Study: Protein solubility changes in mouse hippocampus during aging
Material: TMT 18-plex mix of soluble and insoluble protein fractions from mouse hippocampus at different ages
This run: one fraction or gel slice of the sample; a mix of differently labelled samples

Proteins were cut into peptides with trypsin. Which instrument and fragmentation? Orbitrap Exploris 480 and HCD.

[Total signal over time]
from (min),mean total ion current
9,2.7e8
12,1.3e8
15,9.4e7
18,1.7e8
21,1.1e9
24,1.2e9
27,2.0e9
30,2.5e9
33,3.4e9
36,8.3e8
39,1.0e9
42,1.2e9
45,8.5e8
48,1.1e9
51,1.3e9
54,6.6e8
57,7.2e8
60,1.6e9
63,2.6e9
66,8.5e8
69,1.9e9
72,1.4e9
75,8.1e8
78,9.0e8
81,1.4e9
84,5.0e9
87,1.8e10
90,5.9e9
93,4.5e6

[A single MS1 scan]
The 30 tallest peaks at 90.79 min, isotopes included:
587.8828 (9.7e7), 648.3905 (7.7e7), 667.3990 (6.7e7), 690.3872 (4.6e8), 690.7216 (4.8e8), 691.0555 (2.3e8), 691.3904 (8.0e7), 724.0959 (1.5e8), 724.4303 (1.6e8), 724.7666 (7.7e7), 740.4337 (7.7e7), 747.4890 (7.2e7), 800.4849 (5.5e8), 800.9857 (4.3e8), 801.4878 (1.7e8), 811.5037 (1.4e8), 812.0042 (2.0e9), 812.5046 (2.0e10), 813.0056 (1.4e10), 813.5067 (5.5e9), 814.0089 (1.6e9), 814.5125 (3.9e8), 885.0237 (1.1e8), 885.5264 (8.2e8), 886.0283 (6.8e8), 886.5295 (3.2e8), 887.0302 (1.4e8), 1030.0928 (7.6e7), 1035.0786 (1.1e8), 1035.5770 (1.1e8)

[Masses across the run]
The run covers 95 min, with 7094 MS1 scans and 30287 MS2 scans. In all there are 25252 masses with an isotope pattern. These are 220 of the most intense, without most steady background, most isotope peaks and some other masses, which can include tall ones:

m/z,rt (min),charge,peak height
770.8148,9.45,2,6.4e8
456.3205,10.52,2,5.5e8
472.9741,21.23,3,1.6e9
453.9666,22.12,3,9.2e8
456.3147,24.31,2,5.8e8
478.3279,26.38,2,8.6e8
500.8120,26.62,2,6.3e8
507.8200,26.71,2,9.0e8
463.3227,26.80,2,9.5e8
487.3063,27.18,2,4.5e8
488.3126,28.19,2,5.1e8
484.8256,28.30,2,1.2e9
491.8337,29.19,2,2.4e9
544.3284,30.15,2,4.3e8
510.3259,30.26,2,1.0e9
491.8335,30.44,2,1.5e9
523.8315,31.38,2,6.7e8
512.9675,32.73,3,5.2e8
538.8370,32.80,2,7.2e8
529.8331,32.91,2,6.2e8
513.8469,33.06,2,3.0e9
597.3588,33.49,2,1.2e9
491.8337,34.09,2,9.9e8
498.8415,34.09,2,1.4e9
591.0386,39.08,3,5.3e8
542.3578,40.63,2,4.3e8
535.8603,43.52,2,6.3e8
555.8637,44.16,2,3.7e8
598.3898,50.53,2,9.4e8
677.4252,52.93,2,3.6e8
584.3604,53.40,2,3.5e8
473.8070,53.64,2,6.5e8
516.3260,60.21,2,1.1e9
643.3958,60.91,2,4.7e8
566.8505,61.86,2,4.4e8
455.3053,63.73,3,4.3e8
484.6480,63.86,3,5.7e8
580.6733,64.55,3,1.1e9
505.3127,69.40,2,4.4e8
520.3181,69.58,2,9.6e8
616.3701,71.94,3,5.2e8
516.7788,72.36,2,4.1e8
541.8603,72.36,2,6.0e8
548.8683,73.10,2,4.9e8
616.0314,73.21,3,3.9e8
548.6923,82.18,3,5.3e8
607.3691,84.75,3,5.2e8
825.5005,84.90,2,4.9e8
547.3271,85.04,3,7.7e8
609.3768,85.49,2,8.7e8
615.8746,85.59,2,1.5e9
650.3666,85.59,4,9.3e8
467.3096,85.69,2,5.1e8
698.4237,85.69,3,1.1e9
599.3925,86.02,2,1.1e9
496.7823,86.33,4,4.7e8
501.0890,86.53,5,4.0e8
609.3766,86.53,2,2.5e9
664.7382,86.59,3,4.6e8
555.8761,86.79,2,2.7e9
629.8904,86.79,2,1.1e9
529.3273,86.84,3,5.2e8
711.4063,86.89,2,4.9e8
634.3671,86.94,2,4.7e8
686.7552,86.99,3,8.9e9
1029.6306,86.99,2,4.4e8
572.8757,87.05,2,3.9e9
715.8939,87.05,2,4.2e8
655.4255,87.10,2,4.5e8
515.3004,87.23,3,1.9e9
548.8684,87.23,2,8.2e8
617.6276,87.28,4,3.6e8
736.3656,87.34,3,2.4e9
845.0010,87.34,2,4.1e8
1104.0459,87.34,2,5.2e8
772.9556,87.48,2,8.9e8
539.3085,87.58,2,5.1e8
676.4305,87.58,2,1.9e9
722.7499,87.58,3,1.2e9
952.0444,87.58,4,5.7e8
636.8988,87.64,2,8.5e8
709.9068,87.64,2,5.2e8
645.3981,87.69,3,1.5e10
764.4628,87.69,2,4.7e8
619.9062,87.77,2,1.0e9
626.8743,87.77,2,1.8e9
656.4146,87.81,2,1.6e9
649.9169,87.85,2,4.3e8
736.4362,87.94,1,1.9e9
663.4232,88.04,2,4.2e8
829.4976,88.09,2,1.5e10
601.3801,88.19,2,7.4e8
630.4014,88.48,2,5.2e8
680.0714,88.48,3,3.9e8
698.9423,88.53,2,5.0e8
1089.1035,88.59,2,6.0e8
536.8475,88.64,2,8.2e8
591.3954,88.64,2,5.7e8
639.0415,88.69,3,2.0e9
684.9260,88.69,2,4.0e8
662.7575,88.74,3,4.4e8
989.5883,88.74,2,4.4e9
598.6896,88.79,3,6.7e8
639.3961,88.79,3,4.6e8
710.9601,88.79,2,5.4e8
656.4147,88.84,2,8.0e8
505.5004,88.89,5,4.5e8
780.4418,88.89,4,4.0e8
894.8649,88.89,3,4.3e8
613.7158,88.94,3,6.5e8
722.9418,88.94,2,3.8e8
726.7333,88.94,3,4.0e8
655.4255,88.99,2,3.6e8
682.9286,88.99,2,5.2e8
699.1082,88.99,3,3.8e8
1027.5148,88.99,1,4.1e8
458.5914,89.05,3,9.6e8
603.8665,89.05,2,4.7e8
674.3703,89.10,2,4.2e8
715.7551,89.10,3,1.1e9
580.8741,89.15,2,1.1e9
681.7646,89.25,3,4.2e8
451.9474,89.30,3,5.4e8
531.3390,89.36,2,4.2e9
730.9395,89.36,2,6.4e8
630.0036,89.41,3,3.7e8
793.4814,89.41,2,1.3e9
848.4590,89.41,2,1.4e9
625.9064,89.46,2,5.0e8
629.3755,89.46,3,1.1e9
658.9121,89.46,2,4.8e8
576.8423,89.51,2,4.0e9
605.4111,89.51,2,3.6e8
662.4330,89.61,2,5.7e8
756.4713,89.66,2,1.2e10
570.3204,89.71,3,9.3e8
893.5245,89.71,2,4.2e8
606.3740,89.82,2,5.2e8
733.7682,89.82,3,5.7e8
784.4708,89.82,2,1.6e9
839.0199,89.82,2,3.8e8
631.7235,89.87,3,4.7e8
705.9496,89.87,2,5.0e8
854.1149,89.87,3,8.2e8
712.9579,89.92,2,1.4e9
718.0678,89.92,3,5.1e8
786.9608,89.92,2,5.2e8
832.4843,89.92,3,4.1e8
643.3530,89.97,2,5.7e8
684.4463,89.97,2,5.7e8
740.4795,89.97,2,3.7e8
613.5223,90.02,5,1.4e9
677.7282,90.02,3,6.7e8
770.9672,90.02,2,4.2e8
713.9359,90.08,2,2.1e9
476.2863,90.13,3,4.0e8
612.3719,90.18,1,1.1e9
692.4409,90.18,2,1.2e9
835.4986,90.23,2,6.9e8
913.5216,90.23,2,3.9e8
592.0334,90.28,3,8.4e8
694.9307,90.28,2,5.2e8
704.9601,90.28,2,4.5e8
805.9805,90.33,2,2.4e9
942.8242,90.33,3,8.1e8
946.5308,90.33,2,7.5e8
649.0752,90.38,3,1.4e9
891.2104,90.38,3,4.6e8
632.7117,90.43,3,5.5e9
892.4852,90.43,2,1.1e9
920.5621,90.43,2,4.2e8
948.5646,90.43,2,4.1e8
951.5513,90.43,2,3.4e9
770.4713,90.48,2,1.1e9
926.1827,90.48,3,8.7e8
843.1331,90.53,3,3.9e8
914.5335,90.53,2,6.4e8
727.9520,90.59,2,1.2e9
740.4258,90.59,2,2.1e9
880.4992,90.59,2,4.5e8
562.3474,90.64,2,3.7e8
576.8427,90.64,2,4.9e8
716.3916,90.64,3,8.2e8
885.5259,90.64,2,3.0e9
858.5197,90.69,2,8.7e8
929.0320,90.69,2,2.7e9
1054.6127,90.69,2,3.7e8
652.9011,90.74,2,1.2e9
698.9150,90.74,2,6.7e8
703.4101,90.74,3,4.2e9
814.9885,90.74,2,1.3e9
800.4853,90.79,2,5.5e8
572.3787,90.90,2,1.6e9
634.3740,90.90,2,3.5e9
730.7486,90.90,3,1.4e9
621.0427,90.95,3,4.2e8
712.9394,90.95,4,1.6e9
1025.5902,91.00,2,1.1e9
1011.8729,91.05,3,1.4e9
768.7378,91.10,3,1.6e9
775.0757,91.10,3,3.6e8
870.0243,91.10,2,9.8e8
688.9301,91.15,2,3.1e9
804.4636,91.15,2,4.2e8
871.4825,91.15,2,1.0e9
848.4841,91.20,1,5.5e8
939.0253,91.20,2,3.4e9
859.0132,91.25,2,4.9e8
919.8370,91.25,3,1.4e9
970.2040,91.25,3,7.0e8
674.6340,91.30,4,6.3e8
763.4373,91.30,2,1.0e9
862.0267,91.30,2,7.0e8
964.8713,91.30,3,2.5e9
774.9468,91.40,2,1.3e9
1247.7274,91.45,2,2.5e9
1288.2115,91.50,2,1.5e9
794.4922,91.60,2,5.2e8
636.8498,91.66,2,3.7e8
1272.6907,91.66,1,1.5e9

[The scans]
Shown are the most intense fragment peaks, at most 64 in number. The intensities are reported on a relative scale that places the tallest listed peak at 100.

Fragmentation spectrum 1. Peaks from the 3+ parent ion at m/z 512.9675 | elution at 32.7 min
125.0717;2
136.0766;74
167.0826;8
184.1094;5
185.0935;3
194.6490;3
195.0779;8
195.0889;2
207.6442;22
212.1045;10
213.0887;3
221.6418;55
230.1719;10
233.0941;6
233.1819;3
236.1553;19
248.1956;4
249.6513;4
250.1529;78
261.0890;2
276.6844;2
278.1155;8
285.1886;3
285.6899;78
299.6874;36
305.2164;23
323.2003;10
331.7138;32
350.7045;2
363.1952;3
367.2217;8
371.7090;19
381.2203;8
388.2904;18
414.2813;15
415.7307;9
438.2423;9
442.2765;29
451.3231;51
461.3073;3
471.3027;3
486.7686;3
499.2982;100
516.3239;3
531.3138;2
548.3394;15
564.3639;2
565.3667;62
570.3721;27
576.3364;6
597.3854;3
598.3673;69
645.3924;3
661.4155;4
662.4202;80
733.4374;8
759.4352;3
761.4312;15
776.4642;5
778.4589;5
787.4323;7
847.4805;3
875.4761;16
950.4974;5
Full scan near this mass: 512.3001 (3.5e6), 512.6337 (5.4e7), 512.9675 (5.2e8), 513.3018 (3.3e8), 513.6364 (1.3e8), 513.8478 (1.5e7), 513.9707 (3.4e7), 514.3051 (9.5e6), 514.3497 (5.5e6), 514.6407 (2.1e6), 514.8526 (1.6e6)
Assignments: 451.32 = y1; 565.37 = y2; 662.42 = y3; 331.71 = y3++; 776.46 = y4; 442.28 = b1; 221.64 = b1++; 499.30 = b2; 250.15 = b2++; 598.37 = b3; 299.69 = b3++; 761.43 = b4; 381.22 = b4++; 875.48 = b5; 438.24 = b5++; 486.77 = b6++; 548.34 = y2-NH3; 645.39 = y3-NH3; 323.20 = y3-NH3++; 759.44 = y4-NH3; 414.28 = a1; 471.30 = a2; 570.37 = a3; 733.44 = a4; 847.48 = a5; 184.11 = internal-NP-CO; 212.10 = internal-NP; 278.12 = internal-YN; 136.08 = imm(Y); 305.22 = tag ion
Putative peptide: (tmtpro)-HGVYNPNK(tmtpro)
Confidence: confident
Competing matches: -

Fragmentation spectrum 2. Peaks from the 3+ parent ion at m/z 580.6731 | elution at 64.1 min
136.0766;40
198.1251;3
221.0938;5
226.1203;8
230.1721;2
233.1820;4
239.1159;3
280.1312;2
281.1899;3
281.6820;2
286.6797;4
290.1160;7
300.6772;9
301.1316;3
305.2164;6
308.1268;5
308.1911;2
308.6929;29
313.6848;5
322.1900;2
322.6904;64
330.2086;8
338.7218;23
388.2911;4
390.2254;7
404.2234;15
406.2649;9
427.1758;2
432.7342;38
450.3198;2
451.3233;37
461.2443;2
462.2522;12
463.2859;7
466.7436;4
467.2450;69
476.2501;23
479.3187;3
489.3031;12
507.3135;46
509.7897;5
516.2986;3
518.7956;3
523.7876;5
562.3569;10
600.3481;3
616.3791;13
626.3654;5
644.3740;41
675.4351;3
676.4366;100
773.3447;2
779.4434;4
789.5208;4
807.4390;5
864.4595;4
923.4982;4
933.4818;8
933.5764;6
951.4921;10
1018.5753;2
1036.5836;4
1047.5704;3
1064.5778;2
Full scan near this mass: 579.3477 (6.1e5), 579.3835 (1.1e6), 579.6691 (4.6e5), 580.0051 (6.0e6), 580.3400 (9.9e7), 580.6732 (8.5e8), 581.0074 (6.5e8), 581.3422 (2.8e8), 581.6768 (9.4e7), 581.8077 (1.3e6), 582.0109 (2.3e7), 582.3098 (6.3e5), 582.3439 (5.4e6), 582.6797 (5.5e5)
Assignments: 451.32 = y1; 676.44 = y3; 338.72 = y3++; 789.52 = y4; 933.58 = y6; 406.26 = b1; 507.31 = b2; 644.37 = b3; 322.69 = b3++; 807.44 = b4; 404.22 = b4++; 864.46 = b5; 432.73 = b5++; 951.49 = b6; 476.25 = b6++; 1064.58 = b7; 562.36 = y2-NH3; 281.68 = y2-NH3++; 330.21 = y3-NH3++; 489.30 = b2-H2O; 626.37 = b3-H2O; 313.68 = b3-H2O++; 933.48 = b6-H2O; 467.25 = b6-H2O++; 523.79 = b7-H2O++; 479.32 = a2; 616.38 = a3; 779.44 = a4; 923.50 = a6; 1036.58 = a7; 198.13 = internal-PQ-CO; 221.09 = internal-YG; 226.12 = internal-PQ; 239.12 = internal-TH; 290.12 = internal-YGS-H2O; 301.13 = internal-HY; 308.13 = internal-YGS; 136.08 = imm(Y); 305.22 = tag ion
Putative peptide: (tmtpro)-TTHYGSLPQK(tmtpro)
Confidence: confident
Competing matches: -

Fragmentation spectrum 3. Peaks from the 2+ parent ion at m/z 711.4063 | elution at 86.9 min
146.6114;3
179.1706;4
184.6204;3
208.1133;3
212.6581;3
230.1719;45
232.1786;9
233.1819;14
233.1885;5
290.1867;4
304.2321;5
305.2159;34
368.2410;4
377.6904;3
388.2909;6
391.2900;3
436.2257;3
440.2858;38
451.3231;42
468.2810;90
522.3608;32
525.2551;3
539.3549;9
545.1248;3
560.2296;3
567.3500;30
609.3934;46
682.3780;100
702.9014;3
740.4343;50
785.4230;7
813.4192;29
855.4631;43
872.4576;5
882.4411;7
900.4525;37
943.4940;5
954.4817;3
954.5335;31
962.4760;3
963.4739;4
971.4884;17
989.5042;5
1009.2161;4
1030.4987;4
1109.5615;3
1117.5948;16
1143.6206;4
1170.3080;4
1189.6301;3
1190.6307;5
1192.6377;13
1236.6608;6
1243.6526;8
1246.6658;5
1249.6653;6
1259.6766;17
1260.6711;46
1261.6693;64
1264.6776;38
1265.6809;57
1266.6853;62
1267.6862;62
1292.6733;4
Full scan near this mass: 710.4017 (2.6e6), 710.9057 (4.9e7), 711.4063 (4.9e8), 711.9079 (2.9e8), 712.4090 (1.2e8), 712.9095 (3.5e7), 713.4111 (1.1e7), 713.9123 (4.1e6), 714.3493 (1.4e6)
Assignments: 451.32 = y1; 522.36 = y2; 609.39 = y3; 740.43 = y4; 855.46 = y5; 954.53 = y6; 468.28 = b1; 567.35 = b2; 682.38 = b3; 813.42 = b4; 900.45 = b5; 971.49 = b6; 882.44 = b5-H2O; 440.29 = a1; 539.35 = a2; 785.42 = a4; 872.46 = a5; 943.49 = a6; 305.22 = tag ion
Putative peptide: (tmtpro)-YVDMSAK(tmtpro)
Confidence: confident
Competing matches: -

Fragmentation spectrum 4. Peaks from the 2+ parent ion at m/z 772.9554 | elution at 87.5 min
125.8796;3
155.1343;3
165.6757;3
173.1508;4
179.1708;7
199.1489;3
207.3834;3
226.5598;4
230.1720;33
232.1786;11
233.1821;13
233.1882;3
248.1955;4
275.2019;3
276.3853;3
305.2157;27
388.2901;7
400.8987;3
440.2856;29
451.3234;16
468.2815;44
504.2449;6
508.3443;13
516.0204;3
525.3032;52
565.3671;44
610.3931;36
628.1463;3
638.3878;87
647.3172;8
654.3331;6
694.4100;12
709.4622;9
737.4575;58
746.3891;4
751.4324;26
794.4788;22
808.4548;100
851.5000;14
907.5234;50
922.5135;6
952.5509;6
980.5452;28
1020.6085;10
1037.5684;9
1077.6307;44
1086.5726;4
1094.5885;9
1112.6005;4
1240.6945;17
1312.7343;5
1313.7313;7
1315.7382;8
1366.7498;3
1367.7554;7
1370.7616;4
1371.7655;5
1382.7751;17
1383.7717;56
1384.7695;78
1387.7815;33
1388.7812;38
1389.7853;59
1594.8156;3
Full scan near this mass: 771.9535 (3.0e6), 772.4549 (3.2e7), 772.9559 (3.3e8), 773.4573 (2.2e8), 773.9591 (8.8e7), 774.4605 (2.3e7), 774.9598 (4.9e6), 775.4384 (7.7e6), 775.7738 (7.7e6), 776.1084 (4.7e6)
Assignments: 451.32 = y1; 508.34 = y2; 565.37 = y3; 694.41 = y4; 751.43 = y5; 808.45 = y6; 907.52 = y7; 1020.61 = y8; 1077.63 = y9; 468.28 = b1; 525.30 = b2; 638.39 = b3; 737.46 = b4; 794.48 = b5; 851.50 = b6; 980.55 = b7; 1037.57 = b8; 1094.59 = b9; 440.29 = a1; 610.39 = a3; 709.46 = a4; 952.55 = a7; 305.22 = tag ion
Putative peptide: (tmtpro)-YGLVGGEGGK(tmtpro)
Confidence: confident
Competing matches: -

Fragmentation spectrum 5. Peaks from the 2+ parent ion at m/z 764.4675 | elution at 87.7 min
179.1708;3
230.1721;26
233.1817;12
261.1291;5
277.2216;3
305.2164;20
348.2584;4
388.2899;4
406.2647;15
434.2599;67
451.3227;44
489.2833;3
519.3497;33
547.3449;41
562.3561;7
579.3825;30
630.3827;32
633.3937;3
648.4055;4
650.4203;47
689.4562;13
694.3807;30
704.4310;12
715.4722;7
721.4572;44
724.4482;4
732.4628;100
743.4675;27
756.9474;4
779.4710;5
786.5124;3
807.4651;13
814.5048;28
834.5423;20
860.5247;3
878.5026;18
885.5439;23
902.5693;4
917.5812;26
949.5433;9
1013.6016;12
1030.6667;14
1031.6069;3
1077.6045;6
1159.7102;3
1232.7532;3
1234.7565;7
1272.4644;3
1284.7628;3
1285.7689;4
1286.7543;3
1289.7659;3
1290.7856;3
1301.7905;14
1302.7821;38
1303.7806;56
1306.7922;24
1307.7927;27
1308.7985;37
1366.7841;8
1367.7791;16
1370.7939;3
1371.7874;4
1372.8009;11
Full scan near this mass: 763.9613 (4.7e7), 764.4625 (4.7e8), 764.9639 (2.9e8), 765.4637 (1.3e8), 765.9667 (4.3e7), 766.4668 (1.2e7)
Assignments: 451.32 = y1; 579.38 = y2; 650.42 = y3; 721.46 = y4; 834.54 = y5; 434.26 = b1; 547.34 = b2; 694.38 = b3; 807.47 = b4; 878.50 = b5; 949.54 = b6; 1077.60 = b7; 562.36 = y2-NH3; 633.39 = y3-NH3; 704.43 = y4-NH3; 917.58 = y6-CH4SO; 1030.67 = y7-CH4SO; 630.38 = b3-CH4SO; 743.47 = b4-CH4SO; 814.50 = b5-CH4SO; 885.54 = b6-CH4SO; 1013.60 = b7-CH4SO; 406.26 = a1; 519.35 = a2; 779.47 = a4; 732.46 = precursor-CH4SO++; 305.22 = tag ion
Putative peptide: (tmtpro)-EIM(ox)IAAQK(tmtpro)
Confidence: probable
Competing matches: -

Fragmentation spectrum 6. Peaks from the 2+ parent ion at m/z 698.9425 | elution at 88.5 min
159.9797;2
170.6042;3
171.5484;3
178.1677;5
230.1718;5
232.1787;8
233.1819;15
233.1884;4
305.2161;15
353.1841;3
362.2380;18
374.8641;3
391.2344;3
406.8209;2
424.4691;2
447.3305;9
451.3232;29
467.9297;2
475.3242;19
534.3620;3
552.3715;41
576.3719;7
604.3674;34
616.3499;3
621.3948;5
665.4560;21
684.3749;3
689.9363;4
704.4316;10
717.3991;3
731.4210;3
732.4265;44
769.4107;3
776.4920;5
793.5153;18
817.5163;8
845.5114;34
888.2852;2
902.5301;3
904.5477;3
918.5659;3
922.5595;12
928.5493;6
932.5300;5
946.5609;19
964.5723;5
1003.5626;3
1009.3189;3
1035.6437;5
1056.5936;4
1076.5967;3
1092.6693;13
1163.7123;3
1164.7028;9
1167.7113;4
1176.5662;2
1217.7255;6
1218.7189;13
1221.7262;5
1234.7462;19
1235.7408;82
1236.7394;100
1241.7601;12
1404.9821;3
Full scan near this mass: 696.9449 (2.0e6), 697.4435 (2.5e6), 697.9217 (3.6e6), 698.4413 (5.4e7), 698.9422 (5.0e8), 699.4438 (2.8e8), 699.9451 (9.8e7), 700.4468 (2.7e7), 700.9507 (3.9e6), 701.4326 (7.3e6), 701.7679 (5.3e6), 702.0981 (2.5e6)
Assignments: 451.32 = y1; 552.37 = y2; 665.46 = y3; 793.52 = y4; 922.56 = y5; 1035.64 = y6; 362.24 = b1; 475.32 = b2; 604.37 = b3; 732.43 = b4; 845.51 = b5; 946.56 = b6; 534.36 = y2-H2O; 776.49 = y4-NH3; 904.55 = y5-H2O; 928.55 = b6-H2O; 447.33 = a2; 576.37 = a3; 704.43 = a4; 817.52 = a5; 918.57 = a6; 689.94 = precursor-H2O++; 305.22 = tag ion
Putative peptide: (tmtpro)-GLEQLTK(tmtpro)
Confidence: confident
Competing matches: -

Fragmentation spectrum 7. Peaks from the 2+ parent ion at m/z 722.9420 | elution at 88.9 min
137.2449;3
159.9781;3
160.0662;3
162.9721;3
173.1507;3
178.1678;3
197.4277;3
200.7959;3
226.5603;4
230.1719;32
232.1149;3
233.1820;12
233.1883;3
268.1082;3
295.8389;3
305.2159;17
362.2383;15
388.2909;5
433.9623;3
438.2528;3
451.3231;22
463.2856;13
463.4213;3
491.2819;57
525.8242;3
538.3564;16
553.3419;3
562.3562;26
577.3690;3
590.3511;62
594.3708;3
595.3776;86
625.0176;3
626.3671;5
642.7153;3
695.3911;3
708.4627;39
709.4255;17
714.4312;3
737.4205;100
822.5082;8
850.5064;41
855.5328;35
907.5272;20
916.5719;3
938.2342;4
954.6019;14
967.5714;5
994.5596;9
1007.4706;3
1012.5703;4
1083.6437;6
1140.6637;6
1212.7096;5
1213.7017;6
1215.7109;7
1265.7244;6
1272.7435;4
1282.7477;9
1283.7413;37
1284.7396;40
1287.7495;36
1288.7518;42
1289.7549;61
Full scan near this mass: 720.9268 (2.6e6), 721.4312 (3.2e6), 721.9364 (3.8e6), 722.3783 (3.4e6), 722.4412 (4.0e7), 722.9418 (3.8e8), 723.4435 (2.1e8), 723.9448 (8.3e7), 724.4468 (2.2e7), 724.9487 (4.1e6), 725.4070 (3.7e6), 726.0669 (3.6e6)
Assignments: 451.32 = y1; 538.36 = y2; 595.38 = y3; 708.46 = y4; 855.53 = y5; 954.60 = y6; 1083.64 = y7; 362.24 = b1; 491.28 = b2; 590.35 = b3; 737.42 = b4; 850.51 = b5; 907.53 = b6; 994.56 = b7; 577.37 = y3-H2O; 463.29 = a2; 562.36 = a3; 709.43 = a4; 822.51 = a5; 714.43 = precursor-NH3++; 305.22 = tag ion
Putative peptide: (tmtpro)-GEVFIGSK(tmtpro)
Confidence: confident
Competing matches: -

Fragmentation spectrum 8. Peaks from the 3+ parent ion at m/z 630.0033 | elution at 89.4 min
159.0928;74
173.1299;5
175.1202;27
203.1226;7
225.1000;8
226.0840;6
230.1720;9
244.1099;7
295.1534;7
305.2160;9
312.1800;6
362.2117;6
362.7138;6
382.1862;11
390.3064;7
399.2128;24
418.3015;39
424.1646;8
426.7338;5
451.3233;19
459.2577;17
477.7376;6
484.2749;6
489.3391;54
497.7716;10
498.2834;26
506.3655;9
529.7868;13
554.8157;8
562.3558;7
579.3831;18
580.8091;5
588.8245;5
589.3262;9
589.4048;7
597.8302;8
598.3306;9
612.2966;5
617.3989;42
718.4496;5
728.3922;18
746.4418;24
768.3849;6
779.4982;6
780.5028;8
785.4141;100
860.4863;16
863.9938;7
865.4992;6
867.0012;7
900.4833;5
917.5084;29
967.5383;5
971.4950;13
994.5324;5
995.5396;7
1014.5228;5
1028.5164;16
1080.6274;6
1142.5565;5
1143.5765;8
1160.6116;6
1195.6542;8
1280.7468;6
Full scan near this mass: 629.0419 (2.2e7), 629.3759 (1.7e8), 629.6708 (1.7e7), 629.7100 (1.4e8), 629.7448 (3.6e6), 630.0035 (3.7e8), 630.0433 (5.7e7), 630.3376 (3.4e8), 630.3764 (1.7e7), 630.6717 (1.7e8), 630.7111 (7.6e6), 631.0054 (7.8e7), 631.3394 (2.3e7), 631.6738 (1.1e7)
Assignments: 175.12 = y1; 312.18 = y2; 399.21 = y3; 498.28 = y4; 728.39 = y6; 785.41 = y7; 971.50 = y8; 1028.52 = y9; 1142.56 = y10; 418.30 = b1; 489.34 = b2; 617.40 = b3; 746.44 = b4; 860.49 = b5; 917.51 = b6; 1160.61 = b8; 295.15 = y2-NH3; 382.19 = y3-NH3; 612.30 = y5-NH3; 768.38 = y7-NH3; 477.74 = y8-NH3++; 900.48 = b6-NH3; 1143.58 = b8-NH3; 390.31 = a1; 589.40 = a3; 718.45 = a4; 225.10 = internal-SH; 244.11 = internal-GW; 159.09 = imm(W); 305.22 = tag ion
Putative peptide: (tmtpro)-LAQENGWGVMVSHR
Confidence: confident
Competing matches: -

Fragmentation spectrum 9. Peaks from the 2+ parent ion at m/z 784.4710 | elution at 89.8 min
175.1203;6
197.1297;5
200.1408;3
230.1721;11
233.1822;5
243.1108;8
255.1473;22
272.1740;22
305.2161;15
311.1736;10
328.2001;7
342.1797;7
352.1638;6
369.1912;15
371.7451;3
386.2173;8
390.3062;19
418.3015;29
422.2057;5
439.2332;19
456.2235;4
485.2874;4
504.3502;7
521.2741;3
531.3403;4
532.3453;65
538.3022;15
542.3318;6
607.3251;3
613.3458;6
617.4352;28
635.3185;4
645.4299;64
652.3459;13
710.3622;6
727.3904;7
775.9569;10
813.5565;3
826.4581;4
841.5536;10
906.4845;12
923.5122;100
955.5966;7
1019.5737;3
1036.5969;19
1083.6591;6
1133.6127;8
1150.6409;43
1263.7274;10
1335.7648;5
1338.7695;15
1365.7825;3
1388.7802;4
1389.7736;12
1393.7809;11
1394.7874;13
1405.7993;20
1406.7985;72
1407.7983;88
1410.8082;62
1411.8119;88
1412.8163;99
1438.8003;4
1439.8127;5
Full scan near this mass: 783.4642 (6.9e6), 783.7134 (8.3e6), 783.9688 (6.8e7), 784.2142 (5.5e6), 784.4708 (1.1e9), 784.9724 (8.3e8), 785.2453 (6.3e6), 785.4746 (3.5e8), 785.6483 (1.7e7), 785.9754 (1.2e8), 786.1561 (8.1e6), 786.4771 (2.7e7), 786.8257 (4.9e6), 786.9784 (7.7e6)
Assignments: 175.12 = y1; 272.17 = y2; 386.22 = y3; 485.29 = y4; 613.35 = y5; 727.39 = y6; 826.46 = y7; 923.51 = y8; 1036.60 = y9; 1150.64 = y10; 418.30 = b1; 532.35 = b2; 645.43 = b3; 841.55 = b5; 955.60 = b6; 1083.66 = b7; 255.15 = y2-NH3; 369.19 = y3-NH3; 710.36 = y6-NH3; 906.48 = y8-NH3; 1019.57 = y9-NH3; 1133.61 = y10-NH3; 390.31 = a1; 504.35 = a2; 617.44 = a3; 813.56 = a5; 775.96 = precursor-NH3++; 197.13 = internal-PV; 243.11 = internal-NQ; 311.17 = internal-PVN; 342.18 = internal-VNQ; 439.23 = internal-PVNQ; 456.22 = internal-NQVN; 538.30 = internal-PVNQV; 652.35 = internal-PVNQVN; 305.22 = tag ion
Putative peptide: (tmtpro)-LNIPVNQVNPR
Confidence: confident
Competing matches: -

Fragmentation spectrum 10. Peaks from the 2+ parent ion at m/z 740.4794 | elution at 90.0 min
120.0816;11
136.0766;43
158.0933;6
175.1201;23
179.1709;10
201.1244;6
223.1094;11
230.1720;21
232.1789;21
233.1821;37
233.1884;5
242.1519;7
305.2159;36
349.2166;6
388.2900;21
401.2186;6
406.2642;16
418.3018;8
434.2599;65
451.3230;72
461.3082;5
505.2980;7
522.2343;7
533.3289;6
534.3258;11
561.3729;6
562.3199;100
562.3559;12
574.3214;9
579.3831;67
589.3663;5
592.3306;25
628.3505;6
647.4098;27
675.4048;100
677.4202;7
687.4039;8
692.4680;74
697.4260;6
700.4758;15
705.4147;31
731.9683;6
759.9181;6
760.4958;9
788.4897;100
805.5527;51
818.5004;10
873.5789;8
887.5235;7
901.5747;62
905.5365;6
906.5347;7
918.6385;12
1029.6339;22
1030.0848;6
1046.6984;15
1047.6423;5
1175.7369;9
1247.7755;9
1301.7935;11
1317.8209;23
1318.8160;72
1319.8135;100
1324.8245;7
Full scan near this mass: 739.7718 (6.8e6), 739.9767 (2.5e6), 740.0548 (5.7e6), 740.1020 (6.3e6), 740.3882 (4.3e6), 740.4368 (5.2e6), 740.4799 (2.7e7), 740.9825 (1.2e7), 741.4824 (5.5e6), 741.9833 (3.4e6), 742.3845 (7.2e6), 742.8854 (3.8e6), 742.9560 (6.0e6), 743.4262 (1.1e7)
Assignments: 451.32 = y1; 579.38 = y2; 692.47 = y3; 805.55 = y4; 918.64 = y5; 1046.70 = y6; 434.26 = b1; 562.32 = b2; 675.40 = b3; 788.49 = b4; 901.57 = b5; 1029.63 = b6; 561.37 = y2-H2O; 562.36 = y2-NH3; 406.26 = a1; 534.33 = a2; 647.41 = a3; 760.50 = a4; 873.58 = a5; 731.97 = precursor-NH3++; 242.15 = internal-QI; 305.22 = tag ion
Putative peptide: (tmtpro)-EQILLQK(tmtpro)
Confidence: confident
Competing matches: -

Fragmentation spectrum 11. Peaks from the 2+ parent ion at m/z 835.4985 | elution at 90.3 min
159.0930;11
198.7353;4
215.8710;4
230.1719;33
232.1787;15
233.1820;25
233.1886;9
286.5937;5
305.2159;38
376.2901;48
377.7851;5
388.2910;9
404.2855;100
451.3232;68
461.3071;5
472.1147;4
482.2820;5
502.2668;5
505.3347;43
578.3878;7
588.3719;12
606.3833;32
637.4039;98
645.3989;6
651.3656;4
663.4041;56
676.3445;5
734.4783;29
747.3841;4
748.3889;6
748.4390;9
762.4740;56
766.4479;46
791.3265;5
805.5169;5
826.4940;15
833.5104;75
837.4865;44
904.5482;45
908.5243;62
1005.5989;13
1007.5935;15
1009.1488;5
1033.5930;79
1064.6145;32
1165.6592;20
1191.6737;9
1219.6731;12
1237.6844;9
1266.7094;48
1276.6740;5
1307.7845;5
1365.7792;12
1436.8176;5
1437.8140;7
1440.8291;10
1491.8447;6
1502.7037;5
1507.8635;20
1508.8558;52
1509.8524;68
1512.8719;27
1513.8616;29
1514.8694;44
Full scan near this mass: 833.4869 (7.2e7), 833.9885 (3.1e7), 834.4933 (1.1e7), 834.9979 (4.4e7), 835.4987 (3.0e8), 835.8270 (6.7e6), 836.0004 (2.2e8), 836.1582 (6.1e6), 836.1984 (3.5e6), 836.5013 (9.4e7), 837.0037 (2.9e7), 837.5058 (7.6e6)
Assignments: 451.32 = y1; 637.40 = y2; 766.45 = y3; 837.49 = y4; 908.52 = y5; 1007.59 = y6; 1064.61 = y7; 1165.66 = y8; 1266.71 = y9; 404.29 = b1; 505.33 = b2; 606.38 = b3; 663.40 = b4; 762.47 = b5; 833.51 = b6; 904.55 = b7; 1033.59 = b8; 1219.67 = b9; 748.44 = y3-H2O; 588.37 = b3-H2O; 645.40 = b4-H2O; 376.29 = a1; 578.39 = a3; 734.48 = a5; 805.52 = a6; 1005.60 = a8; 1191.67 = a9; 826.49 = precursor-H2O++; 159.09 = imm(W); 305.22 = tag ion
Putative peptide: (tmtpro)-VTTGVAAEWK(tmtpro)
Confidence: confident
Competing matches: -

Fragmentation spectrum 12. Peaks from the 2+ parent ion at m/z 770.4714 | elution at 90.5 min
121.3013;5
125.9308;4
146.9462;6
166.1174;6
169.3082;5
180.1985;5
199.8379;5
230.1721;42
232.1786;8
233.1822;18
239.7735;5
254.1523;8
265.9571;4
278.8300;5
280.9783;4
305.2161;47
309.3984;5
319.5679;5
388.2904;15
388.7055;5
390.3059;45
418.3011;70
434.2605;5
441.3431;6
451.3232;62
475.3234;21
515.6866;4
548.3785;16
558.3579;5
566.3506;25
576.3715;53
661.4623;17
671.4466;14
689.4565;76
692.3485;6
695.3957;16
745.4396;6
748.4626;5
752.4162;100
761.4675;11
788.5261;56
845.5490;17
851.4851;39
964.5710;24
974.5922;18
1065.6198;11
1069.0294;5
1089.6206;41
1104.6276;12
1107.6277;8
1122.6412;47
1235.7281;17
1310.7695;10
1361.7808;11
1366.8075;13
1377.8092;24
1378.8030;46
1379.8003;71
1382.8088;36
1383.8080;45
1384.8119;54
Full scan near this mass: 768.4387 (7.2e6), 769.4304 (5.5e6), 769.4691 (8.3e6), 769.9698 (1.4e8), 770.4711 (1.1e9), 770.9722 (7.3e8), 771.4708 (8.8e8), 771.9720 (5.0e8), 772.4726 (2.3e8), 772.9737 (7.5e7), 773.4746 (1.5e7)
Assignments: 451.32 = y1; 566.35 = y2; 695.40 = y3; 752.42 = y4; 851.49 = y5; 964.57 = y6; 1065.62 = y7; 1122.64 = y8; 418.30 = b1; 475.32 = b2; 576.37 = b3; 689.46 = b4; 788.53 = b5; 845.55 = b6; 974.59 = b7; 1089.62 = b8; 1104.63 = y8-H2O; 558.36 = b3-H2O; 671.45 = b4-H2O; 390.31 = a1; 548.38 = a3; 661.46 = a4; 761.47 = precursor-H2O++; 305.22 = tag ion
Putative peptide: (tmtpro)-IGTLVGEDK(tmtpro)
Confidence: confident
Competing matches: -

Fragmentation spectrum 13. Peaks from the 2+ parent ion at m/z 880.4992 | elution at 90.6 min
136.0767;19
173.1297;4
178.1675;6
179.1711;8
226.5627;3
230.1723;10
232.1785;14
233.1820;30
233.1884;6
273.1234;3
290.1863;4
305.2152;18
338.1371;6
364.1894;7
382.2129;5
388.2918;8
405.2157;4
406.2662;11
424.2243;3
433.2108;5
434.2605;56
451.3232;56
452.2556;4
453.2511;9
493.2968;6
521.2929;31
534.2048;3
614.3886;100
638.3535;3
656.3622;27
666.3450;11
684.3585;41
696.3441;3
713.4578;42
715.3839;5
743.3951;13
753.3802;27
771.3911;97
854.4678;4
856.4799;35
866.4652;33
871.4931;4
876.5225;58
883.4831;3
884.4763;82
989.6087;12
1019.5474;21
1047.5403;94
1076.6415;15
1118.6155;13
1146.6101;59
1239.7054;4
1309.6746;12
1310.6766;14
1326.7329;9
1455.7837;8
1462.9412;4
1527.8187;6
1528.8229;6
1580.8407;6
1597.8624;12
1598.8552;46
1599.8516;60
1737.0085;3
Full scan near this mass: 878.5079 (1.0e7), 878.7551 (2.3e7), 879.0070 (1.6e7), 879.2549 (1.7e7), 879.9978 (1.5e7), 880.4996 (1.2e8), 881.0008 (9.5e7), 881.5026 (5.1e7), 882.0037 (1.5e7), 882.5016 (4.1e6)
Assignments: 451.32 = y1; 614.39 = y2; 713.46 = y3; 876.52 = y4; 989.61 = y5; 1076.64 = y6; 1239.71 = y7; 1326.73 = y8; 434.26 = b1; 521.29 = b2; 684.36 = b3; 771.39 = b4; 884.48 = b5; 1047.54 = b6; 1146.61 = b7; 1309.67 = b8; 666.35 = b3-H2O; 753.38 = b4-H2O; 866.47 = b5-H2O; 406.27 = a1; 493.30 = a2; 656.36 = a3; 743.40 = a4; 856.48 = a5; 1019.55 = a6; 1118.62 = a7; 871.49 = precursor-H2O++; 338.14 = internal-SYS; 364.19 = internal-YSI; 136.08 = imm(Y); 305.22 = tag ion; 1310.68 = b8 M+1
Putative peptide: (tmtpro)-ESYSIYVYK(tmtpro)
Confidence: confident
Competing matches: -

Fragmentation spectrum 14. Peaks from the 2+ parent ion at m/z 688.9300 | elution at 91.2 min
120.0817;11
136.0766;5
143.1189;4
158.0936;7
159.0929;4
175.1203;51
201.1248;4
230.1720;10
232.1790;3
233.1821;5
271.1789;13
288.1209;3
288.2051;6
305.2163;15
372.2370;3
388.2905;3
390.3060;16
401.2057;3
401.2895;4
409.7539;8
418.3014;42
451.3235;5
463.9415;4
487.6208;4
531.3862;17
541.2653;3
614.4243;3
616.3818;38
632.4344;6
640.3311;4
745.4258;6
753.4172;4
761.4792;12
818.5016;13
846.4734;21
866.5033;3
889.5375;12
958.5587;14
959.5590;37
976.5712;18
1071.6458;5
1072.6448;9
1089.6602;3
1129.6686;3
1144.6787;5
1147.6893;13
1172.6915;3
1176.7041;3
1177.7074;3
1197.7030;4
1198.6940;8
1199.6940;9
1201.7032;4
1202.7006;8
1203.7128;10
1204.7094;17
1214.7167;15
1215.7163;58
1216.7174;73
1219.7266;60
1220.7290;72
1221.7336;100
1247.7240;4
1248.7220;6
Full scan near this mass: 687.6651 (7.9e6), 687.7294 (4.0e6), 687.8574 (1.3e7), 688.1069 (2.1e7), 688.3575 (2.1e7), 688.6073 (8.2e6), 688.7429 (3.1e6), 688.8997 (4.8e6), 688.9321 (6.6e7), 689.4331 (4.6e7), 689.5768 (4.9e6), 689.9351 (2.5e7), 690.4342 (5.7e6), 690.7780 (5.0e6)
Assignments: 175.12 = y1; 288.21 = y2; 401.29 = y3; 616.38 = y6; 745.43 = y7; 846.47 = y8; 959.56 = y9; 418.30 = b1; 531.39 = b2; 632.43 = b3; 761.48 = b4; 818.50 = b5; 889.54 = b6; 976.57 = b7; 1089.66 = b8; 158.09 = y1-NH3; 271.18 = y2-NH3; 614.42 = b3-H2O; 958.56 = b7-H2O; 1071.65 = b8-H2O; 390.31 = a1; 288.12 = internal-TEG; 401.21 = internal-ITEG; 305.22 = tag ion
Putative peptide: (tmtpro)-IITEGASILR
Confidence: confident
Competing matches: -

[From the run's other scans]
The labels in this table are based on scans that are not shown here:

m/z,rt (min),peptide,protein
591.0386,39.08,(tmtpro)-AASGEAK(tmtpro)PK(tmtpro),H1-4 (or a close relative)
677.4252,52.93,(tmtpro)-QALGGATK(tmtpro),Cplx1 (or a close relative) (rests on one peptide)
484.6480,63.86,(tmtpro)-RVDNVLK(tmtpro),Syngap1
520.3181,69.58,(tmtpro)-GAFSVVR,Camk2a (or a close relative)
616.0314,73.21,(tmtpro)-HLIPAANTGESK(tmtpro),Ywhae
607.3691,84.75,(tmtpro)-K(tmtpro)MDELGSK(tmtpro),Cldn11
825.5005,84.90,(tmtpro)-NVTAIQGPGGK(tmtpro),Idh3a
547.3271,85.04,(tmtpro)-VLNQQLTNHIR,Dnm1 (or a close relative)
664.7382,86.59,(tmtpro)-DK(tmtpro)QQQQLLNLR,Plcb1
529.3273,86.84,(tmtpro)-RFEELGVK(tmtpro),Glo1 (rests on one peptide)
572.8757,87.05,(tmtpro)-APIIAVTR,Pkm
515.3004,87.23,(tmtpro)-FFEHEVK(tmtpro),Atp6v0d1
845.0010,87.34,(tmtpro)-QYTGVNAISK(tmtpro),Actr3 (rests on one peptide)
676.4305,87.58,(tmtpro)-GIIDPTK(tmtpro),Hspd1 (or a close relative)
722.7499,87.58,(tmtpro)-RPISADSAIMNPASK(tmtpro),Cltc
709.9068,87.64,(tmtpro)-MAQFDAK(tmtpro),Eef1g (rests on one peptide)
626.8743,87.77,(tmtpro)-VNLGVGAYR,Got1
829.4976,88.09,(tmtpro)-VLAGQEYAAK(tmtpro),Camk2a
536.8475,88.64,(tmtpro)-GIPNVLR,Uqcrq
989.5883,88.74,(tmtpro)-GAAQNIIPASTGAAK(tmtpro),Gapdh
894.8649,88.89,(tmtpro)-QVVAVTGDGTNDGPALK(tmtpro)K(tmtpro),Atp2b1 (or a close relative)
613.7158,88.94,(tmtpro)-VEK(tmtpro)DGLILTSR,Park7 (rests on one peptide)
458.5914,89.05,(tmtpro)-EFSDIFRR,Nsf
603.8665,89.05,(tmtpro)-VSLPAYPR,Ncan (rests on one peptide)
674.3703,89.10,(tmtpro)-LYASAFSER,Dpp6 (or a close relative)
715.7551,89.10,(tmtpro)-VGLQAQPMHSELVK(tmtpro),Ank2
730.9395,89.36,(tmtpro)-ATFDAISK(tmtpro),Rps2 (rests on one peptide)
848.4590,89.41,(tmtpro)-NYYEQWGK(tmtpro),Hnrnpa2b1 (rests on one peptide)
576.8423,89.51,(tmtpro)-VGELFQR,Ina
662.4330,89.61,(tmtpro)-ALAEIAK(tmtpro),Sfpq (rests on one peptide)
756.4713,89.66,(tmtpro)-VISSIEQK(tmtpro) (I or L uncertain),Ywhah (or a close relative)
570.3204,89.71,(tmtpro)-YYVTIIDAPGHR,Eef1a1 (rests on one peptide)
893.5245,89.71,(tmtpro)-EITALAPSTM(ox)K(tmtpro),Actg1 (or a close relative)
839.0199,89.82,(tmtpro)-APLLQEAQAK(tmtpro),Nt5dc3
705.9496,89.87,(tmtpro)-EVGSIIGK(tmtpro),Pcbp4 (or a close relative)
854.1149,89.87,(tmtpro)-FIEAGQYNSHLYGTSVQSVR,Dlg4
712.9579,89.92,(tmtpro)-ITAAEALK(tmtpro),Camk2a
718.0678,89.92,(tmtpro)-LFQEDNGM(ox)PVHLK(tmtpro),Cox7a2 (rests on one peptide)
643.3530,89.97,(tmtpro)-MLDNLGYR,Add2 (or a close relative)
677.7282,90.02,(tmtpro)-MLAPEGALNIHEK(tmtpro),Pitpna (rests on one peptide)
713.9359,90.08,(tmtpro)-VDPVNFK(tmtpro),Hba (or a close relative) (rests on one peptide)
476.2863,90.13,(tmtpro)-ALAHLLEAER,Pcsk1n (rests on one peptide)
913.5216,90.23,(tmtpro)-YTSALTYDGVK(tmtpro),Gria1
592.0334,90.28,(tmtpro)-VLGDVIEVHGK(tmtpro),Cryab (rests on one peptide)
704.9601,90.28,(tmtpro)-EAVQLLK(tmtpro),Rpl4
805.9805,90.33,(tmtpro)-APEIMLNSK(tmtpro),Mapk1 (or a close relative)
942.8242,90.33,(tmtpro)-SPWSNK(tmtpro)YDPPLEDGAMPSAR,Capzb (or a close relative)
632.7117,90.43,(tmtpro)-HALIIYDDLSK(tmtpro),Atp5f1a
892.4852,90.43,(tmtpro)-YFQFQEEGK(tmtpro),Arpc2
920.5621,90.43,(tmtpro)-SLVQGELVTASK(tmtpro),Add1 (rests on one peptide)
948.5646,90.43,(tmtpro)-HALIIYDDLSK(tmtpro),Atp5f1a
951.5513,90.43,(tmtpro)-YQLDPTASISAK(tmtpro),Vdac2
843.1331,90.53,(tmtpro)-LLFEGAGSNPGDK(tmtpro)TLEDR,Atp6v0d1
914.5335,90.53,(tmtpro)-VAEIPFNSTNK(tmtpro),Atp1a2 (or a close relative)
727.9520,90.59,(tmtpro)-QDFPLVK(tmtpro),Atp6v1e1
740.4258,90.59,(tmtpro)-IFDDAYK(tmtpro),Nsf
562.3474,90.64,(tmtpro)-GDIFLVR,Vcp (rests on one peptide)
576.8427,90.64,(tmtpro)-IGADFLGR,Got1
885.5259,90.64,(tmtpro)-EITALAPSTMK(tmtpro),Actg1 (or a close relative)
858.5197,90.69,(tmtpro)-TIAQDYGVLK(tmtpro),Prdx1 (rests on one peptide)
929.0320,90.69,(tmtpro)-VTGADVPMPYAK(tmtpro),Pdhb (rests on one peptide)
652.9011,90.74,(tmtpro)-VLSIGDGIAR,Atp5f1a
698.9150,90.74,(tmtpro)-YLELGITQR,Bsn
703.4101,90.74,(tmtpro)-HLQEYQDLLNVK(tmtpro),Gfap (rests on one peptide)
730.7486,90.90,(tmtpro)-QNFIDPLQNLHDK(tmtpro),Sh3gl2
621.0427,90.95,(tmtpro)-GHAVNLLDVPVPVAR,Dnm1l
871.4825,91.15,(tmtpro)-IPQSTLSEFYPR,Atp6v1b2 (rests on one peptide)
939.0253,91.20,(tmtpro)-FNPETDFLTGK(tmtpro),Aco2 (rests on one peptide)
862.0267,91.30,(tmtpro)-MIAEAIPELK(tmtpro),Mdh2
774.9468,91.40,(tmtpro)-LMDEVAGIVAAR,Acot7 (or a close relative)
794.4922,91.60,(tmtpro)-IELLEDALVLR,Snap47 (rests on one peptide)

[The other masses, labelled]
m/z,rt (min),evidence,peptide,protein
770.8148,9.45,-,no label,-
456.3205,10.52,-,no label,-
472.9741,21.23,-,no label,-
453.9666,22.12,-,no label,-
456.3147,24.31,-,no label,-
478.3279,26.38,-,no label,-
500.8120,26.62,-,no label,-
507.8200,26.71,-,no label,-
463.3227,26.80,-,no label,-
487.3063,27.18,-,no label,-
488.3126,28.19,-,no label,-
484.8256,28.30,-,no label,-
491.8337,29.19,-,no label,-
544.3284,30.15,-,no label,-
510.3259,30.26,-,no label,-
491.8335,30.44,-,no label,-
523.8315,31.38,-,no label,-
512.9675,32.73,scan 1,(tmtpro)-HGVYNPNK(tmtpro),Mdh2
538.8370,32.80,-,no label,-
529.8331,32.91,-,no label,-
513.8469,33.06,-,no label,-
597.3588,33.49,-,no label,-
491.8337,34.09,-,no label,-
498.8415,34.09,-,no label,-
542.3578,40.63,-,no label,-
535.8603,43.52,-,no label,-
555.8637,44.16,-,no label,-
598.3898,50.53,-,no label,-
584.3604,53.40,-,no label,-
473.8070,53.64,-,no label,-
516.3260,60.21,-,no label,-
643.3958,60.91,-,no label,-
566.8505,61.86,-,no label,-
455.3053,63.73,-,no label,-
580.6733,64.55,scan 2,(tmtpro)-TTHYGSLPQK(tmtpro),Mbp
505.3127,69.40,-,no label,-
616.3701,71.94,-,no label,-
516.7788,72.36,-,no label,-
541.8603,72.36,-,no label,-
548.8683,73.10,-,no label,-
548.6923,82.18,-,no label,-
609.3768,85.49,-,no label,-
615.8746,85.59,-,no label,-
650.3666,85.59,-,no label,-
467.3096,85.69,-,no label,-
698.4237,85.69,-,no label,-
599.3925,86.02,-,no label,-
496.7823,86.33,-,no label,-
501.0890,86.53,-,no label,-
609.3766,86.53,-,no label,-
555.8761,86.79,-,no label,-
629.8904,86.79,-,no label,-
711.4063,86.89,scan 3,(tmtpro)-YVDMSAK(tmtpro),Atp5po
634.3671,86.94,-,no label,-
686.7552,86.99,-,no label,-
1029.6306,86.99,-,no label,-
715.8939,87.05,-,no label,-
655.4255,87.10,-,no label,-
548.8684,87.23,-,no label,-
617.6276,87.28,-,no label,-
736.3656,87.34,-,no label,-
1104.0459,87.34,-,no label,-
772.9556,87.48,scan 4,(tmtpro)-YGLVGGEGGK(tmtpro),Tnr
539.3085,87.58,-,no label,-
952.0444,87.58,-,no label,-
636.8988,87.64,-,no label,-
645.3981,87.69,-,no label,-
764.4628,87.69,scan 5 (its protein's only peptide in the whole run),(tmtpro)-EIM(ox)IAAQK(tmtpro),Cox5b (rests on one peptide)
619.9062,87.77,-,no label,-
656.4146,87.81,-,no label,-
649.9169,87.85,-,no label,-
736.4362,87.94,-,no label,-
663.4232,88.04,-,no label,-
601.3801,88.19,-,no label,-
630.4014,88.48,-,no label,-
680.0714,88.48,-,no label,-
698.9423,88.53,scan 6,(tmtpro)-GLEQLTK(tmtpro),Plcb1
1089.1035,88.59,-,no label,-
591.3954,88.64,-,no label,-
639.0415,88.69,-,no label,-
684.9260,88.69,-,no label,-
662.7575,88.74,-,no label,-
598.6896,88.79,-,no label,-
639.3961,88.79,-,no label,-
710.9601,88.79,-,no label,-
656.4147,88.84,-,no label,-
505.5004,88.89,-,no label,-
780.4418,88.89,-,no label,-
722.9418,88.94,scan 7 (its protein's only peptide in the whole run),(tmtpro)-GEVFIGSK(tmtpro),Adap1 (rests on one peptide)
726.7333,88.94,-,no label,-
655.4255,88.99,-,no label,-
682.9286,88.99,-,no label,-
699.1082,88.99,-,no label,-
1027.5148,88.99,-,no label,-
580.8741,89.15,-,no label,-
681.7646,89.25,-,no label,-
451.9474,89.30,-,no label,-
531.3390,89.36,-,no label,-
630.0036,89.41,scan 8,(tmtpro)-LAQENGWGVMVSHR,Eno2
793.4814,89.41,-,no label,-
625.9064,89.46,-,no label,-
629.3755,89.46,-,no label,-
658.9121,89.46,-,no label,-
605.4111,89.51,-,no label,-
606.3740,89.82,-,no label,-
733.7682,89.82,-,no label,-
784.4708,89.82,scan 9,(tmtpro)-LNIPVNQVNPR,Atp1a1
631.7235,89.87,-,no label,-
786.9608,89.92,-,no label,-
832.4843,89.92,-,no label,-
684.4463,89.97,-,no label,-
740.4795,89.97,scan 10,(tmtpro)-EQILLQK(tmtpro),Actn2
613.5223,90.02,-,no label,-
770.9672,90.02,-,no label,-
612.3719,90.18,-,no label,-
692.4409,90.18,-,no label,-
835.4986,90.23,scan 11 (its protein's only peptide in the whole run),(tmtpro)-VTTGVAAEWK(tmtpro),Ndufs1 (rests on one peptide)
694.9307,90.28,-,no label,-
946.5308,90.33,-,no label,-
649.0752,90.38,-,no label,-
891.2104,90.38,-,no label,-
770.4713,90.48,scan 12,(tmtpro)-IGTLVGEDK(tmtpro),Ndufa12
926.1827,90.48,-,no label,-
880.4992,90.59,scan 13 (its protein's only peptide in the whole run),(tmtpro)-ESYSIYVYK(tmtpro),H2bu2 (or a close relative) (rests on one peptide)
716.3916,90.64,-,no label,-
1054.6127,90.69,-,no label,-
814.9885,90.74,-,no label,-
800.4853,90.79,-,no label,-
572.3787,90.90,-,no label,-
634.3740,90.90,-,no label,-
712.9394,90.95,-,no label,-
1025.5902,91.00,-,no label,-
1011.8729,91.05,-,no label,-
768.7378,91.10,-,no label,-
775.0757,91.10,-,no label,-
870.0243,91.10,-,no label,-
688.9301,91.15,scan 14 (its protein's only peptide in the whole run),(tmtpro)-IITEGASILR,Ppp3ca (rests on one peptide)
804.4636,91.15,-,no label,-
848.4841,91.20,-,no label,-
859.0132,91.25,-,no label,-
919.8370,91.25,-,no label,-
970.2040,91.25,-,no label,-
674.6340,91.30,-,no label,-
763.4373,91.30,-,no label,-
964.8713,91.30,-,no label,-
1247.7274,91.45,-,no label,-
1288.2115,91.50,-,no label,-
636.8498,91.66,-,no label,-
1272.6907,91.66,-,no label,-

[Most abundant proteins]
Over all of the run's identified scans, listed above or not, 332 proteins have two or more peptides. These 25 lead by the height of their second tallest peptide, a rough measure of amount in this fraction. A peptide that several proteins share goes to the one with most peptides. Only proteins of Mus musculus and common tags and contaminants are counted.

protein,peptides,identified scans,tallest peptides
"Actin, cytoplasmic 2 (Actg1, P63260) (or a close relative)",4,29,3.0e9 2.2e9 8.8e6
"Vesicle-fusing ATPase (Nsf, P46460)",5,13,4.0e9 2.1e9 9.6e8
"Calcium/calmodulin-dependent protein kinase type II subunit alpha (Camk2a, P11798)",6,26,1.5e10 1.4e9 9.6e8
"ATP synthase F(1) complex subunit alpha, mitochondrial (Atp5f1a, Q03265)",7,32,5.5e9 1.2e9 2.0e8
"Myelin basic protein (Mbp, P04370)",3,37,1.6e9 1.1e9 3.1e5
"Tubulin alpha-1A chain (Tuba1a, P68369) (or a close relative)",3,4,2.0e10 5.4e8 4.8e6
"Malate dehydrogenase, mitochondrial (Mdh2, P08249)",4,15,7.0e8 5.2e8 1.5e8
"Aspartate aminotransferase, cytoplasmic (Got1, P05201)",3,4,1.8e9 4.9e8 6.3e7
"1-phosphatidylinositol 4,5-bisphosphate phosphodiesterase beta-1 (Plcb1, Q9Z1B3)",2,3,5.0e8 4.6e8
"Glyceraldehyde-3-phosphate dehydrogenase (Gapdh, P16858)",4,13,4.4e9 3.9e8 2.0e8
"V-type proton ATPase subunit d 1 (Atp6v0d1, P51863)",2,3,1.9e9 3.9e8
"5'-nucleotidase domain-containing protein 3 (Nt5dc3, Q3UHB1)",2,2,3.8e8 3.0e8
"Sodium/potassium-transporting ATPase subunit alpha-2 (Atp1a2, Q6PIE5)",2,2,6.4e8 2.9e8
"Albumin (Alb, P07724)",6,6,3.6e9 2.6e8 9.6e7
"60 kDa heat shock protein, mitochondrial (Hspd1, P63038)",2,9,1.9e9 2.3e8
"ADP/ATP translocase 1 (Slc25a4, P48962) (or a close relative)",3,46,3.2e8 2.0e8 1.5e8
"Ras/Rap GTPase-activating protein SynGAP (Syngap1, F6SEU4)",4,15,5.7e8 1.7e8 8.7e6
"Isocitrate dehydrogenase [NAD] subunit alpha, mitochondrial (Idh3a, Q9D6R2)",4,8,4.9e8 1.7e8 8.1e7
"Spectrin alpha chain, non-erythrocytic 1 (Sptan1, P16546)",7,26,2.5e8 1.5e8 2.4e7
"WD repeat-containing protein 1 (Wdr1, O88342)",4,10,2.8e8 1.4e8 3.8e7
"Clathrin heavy chain 1 (Cltc, Q68FD5)",5,25,1.2e9 1.3e8 4.0e7
"Disks large homolog 4 (Dlg4, Q62108)",4,6,8.2e8 1.3e8 7.9e5
"Heat shock protein HSP 90-alpha (Hsp90aa1, P07901)",2,2,2.3e8 1.3e8
"Plasma membrane calcium-transporting ATPase 1 (Atp2b1, G5E829) (or a close relative)",2,7,4.3e8 1.2e8
"Vimentin (Vim, P20152)",3,38,2.0e8 1.1e8 2.2e6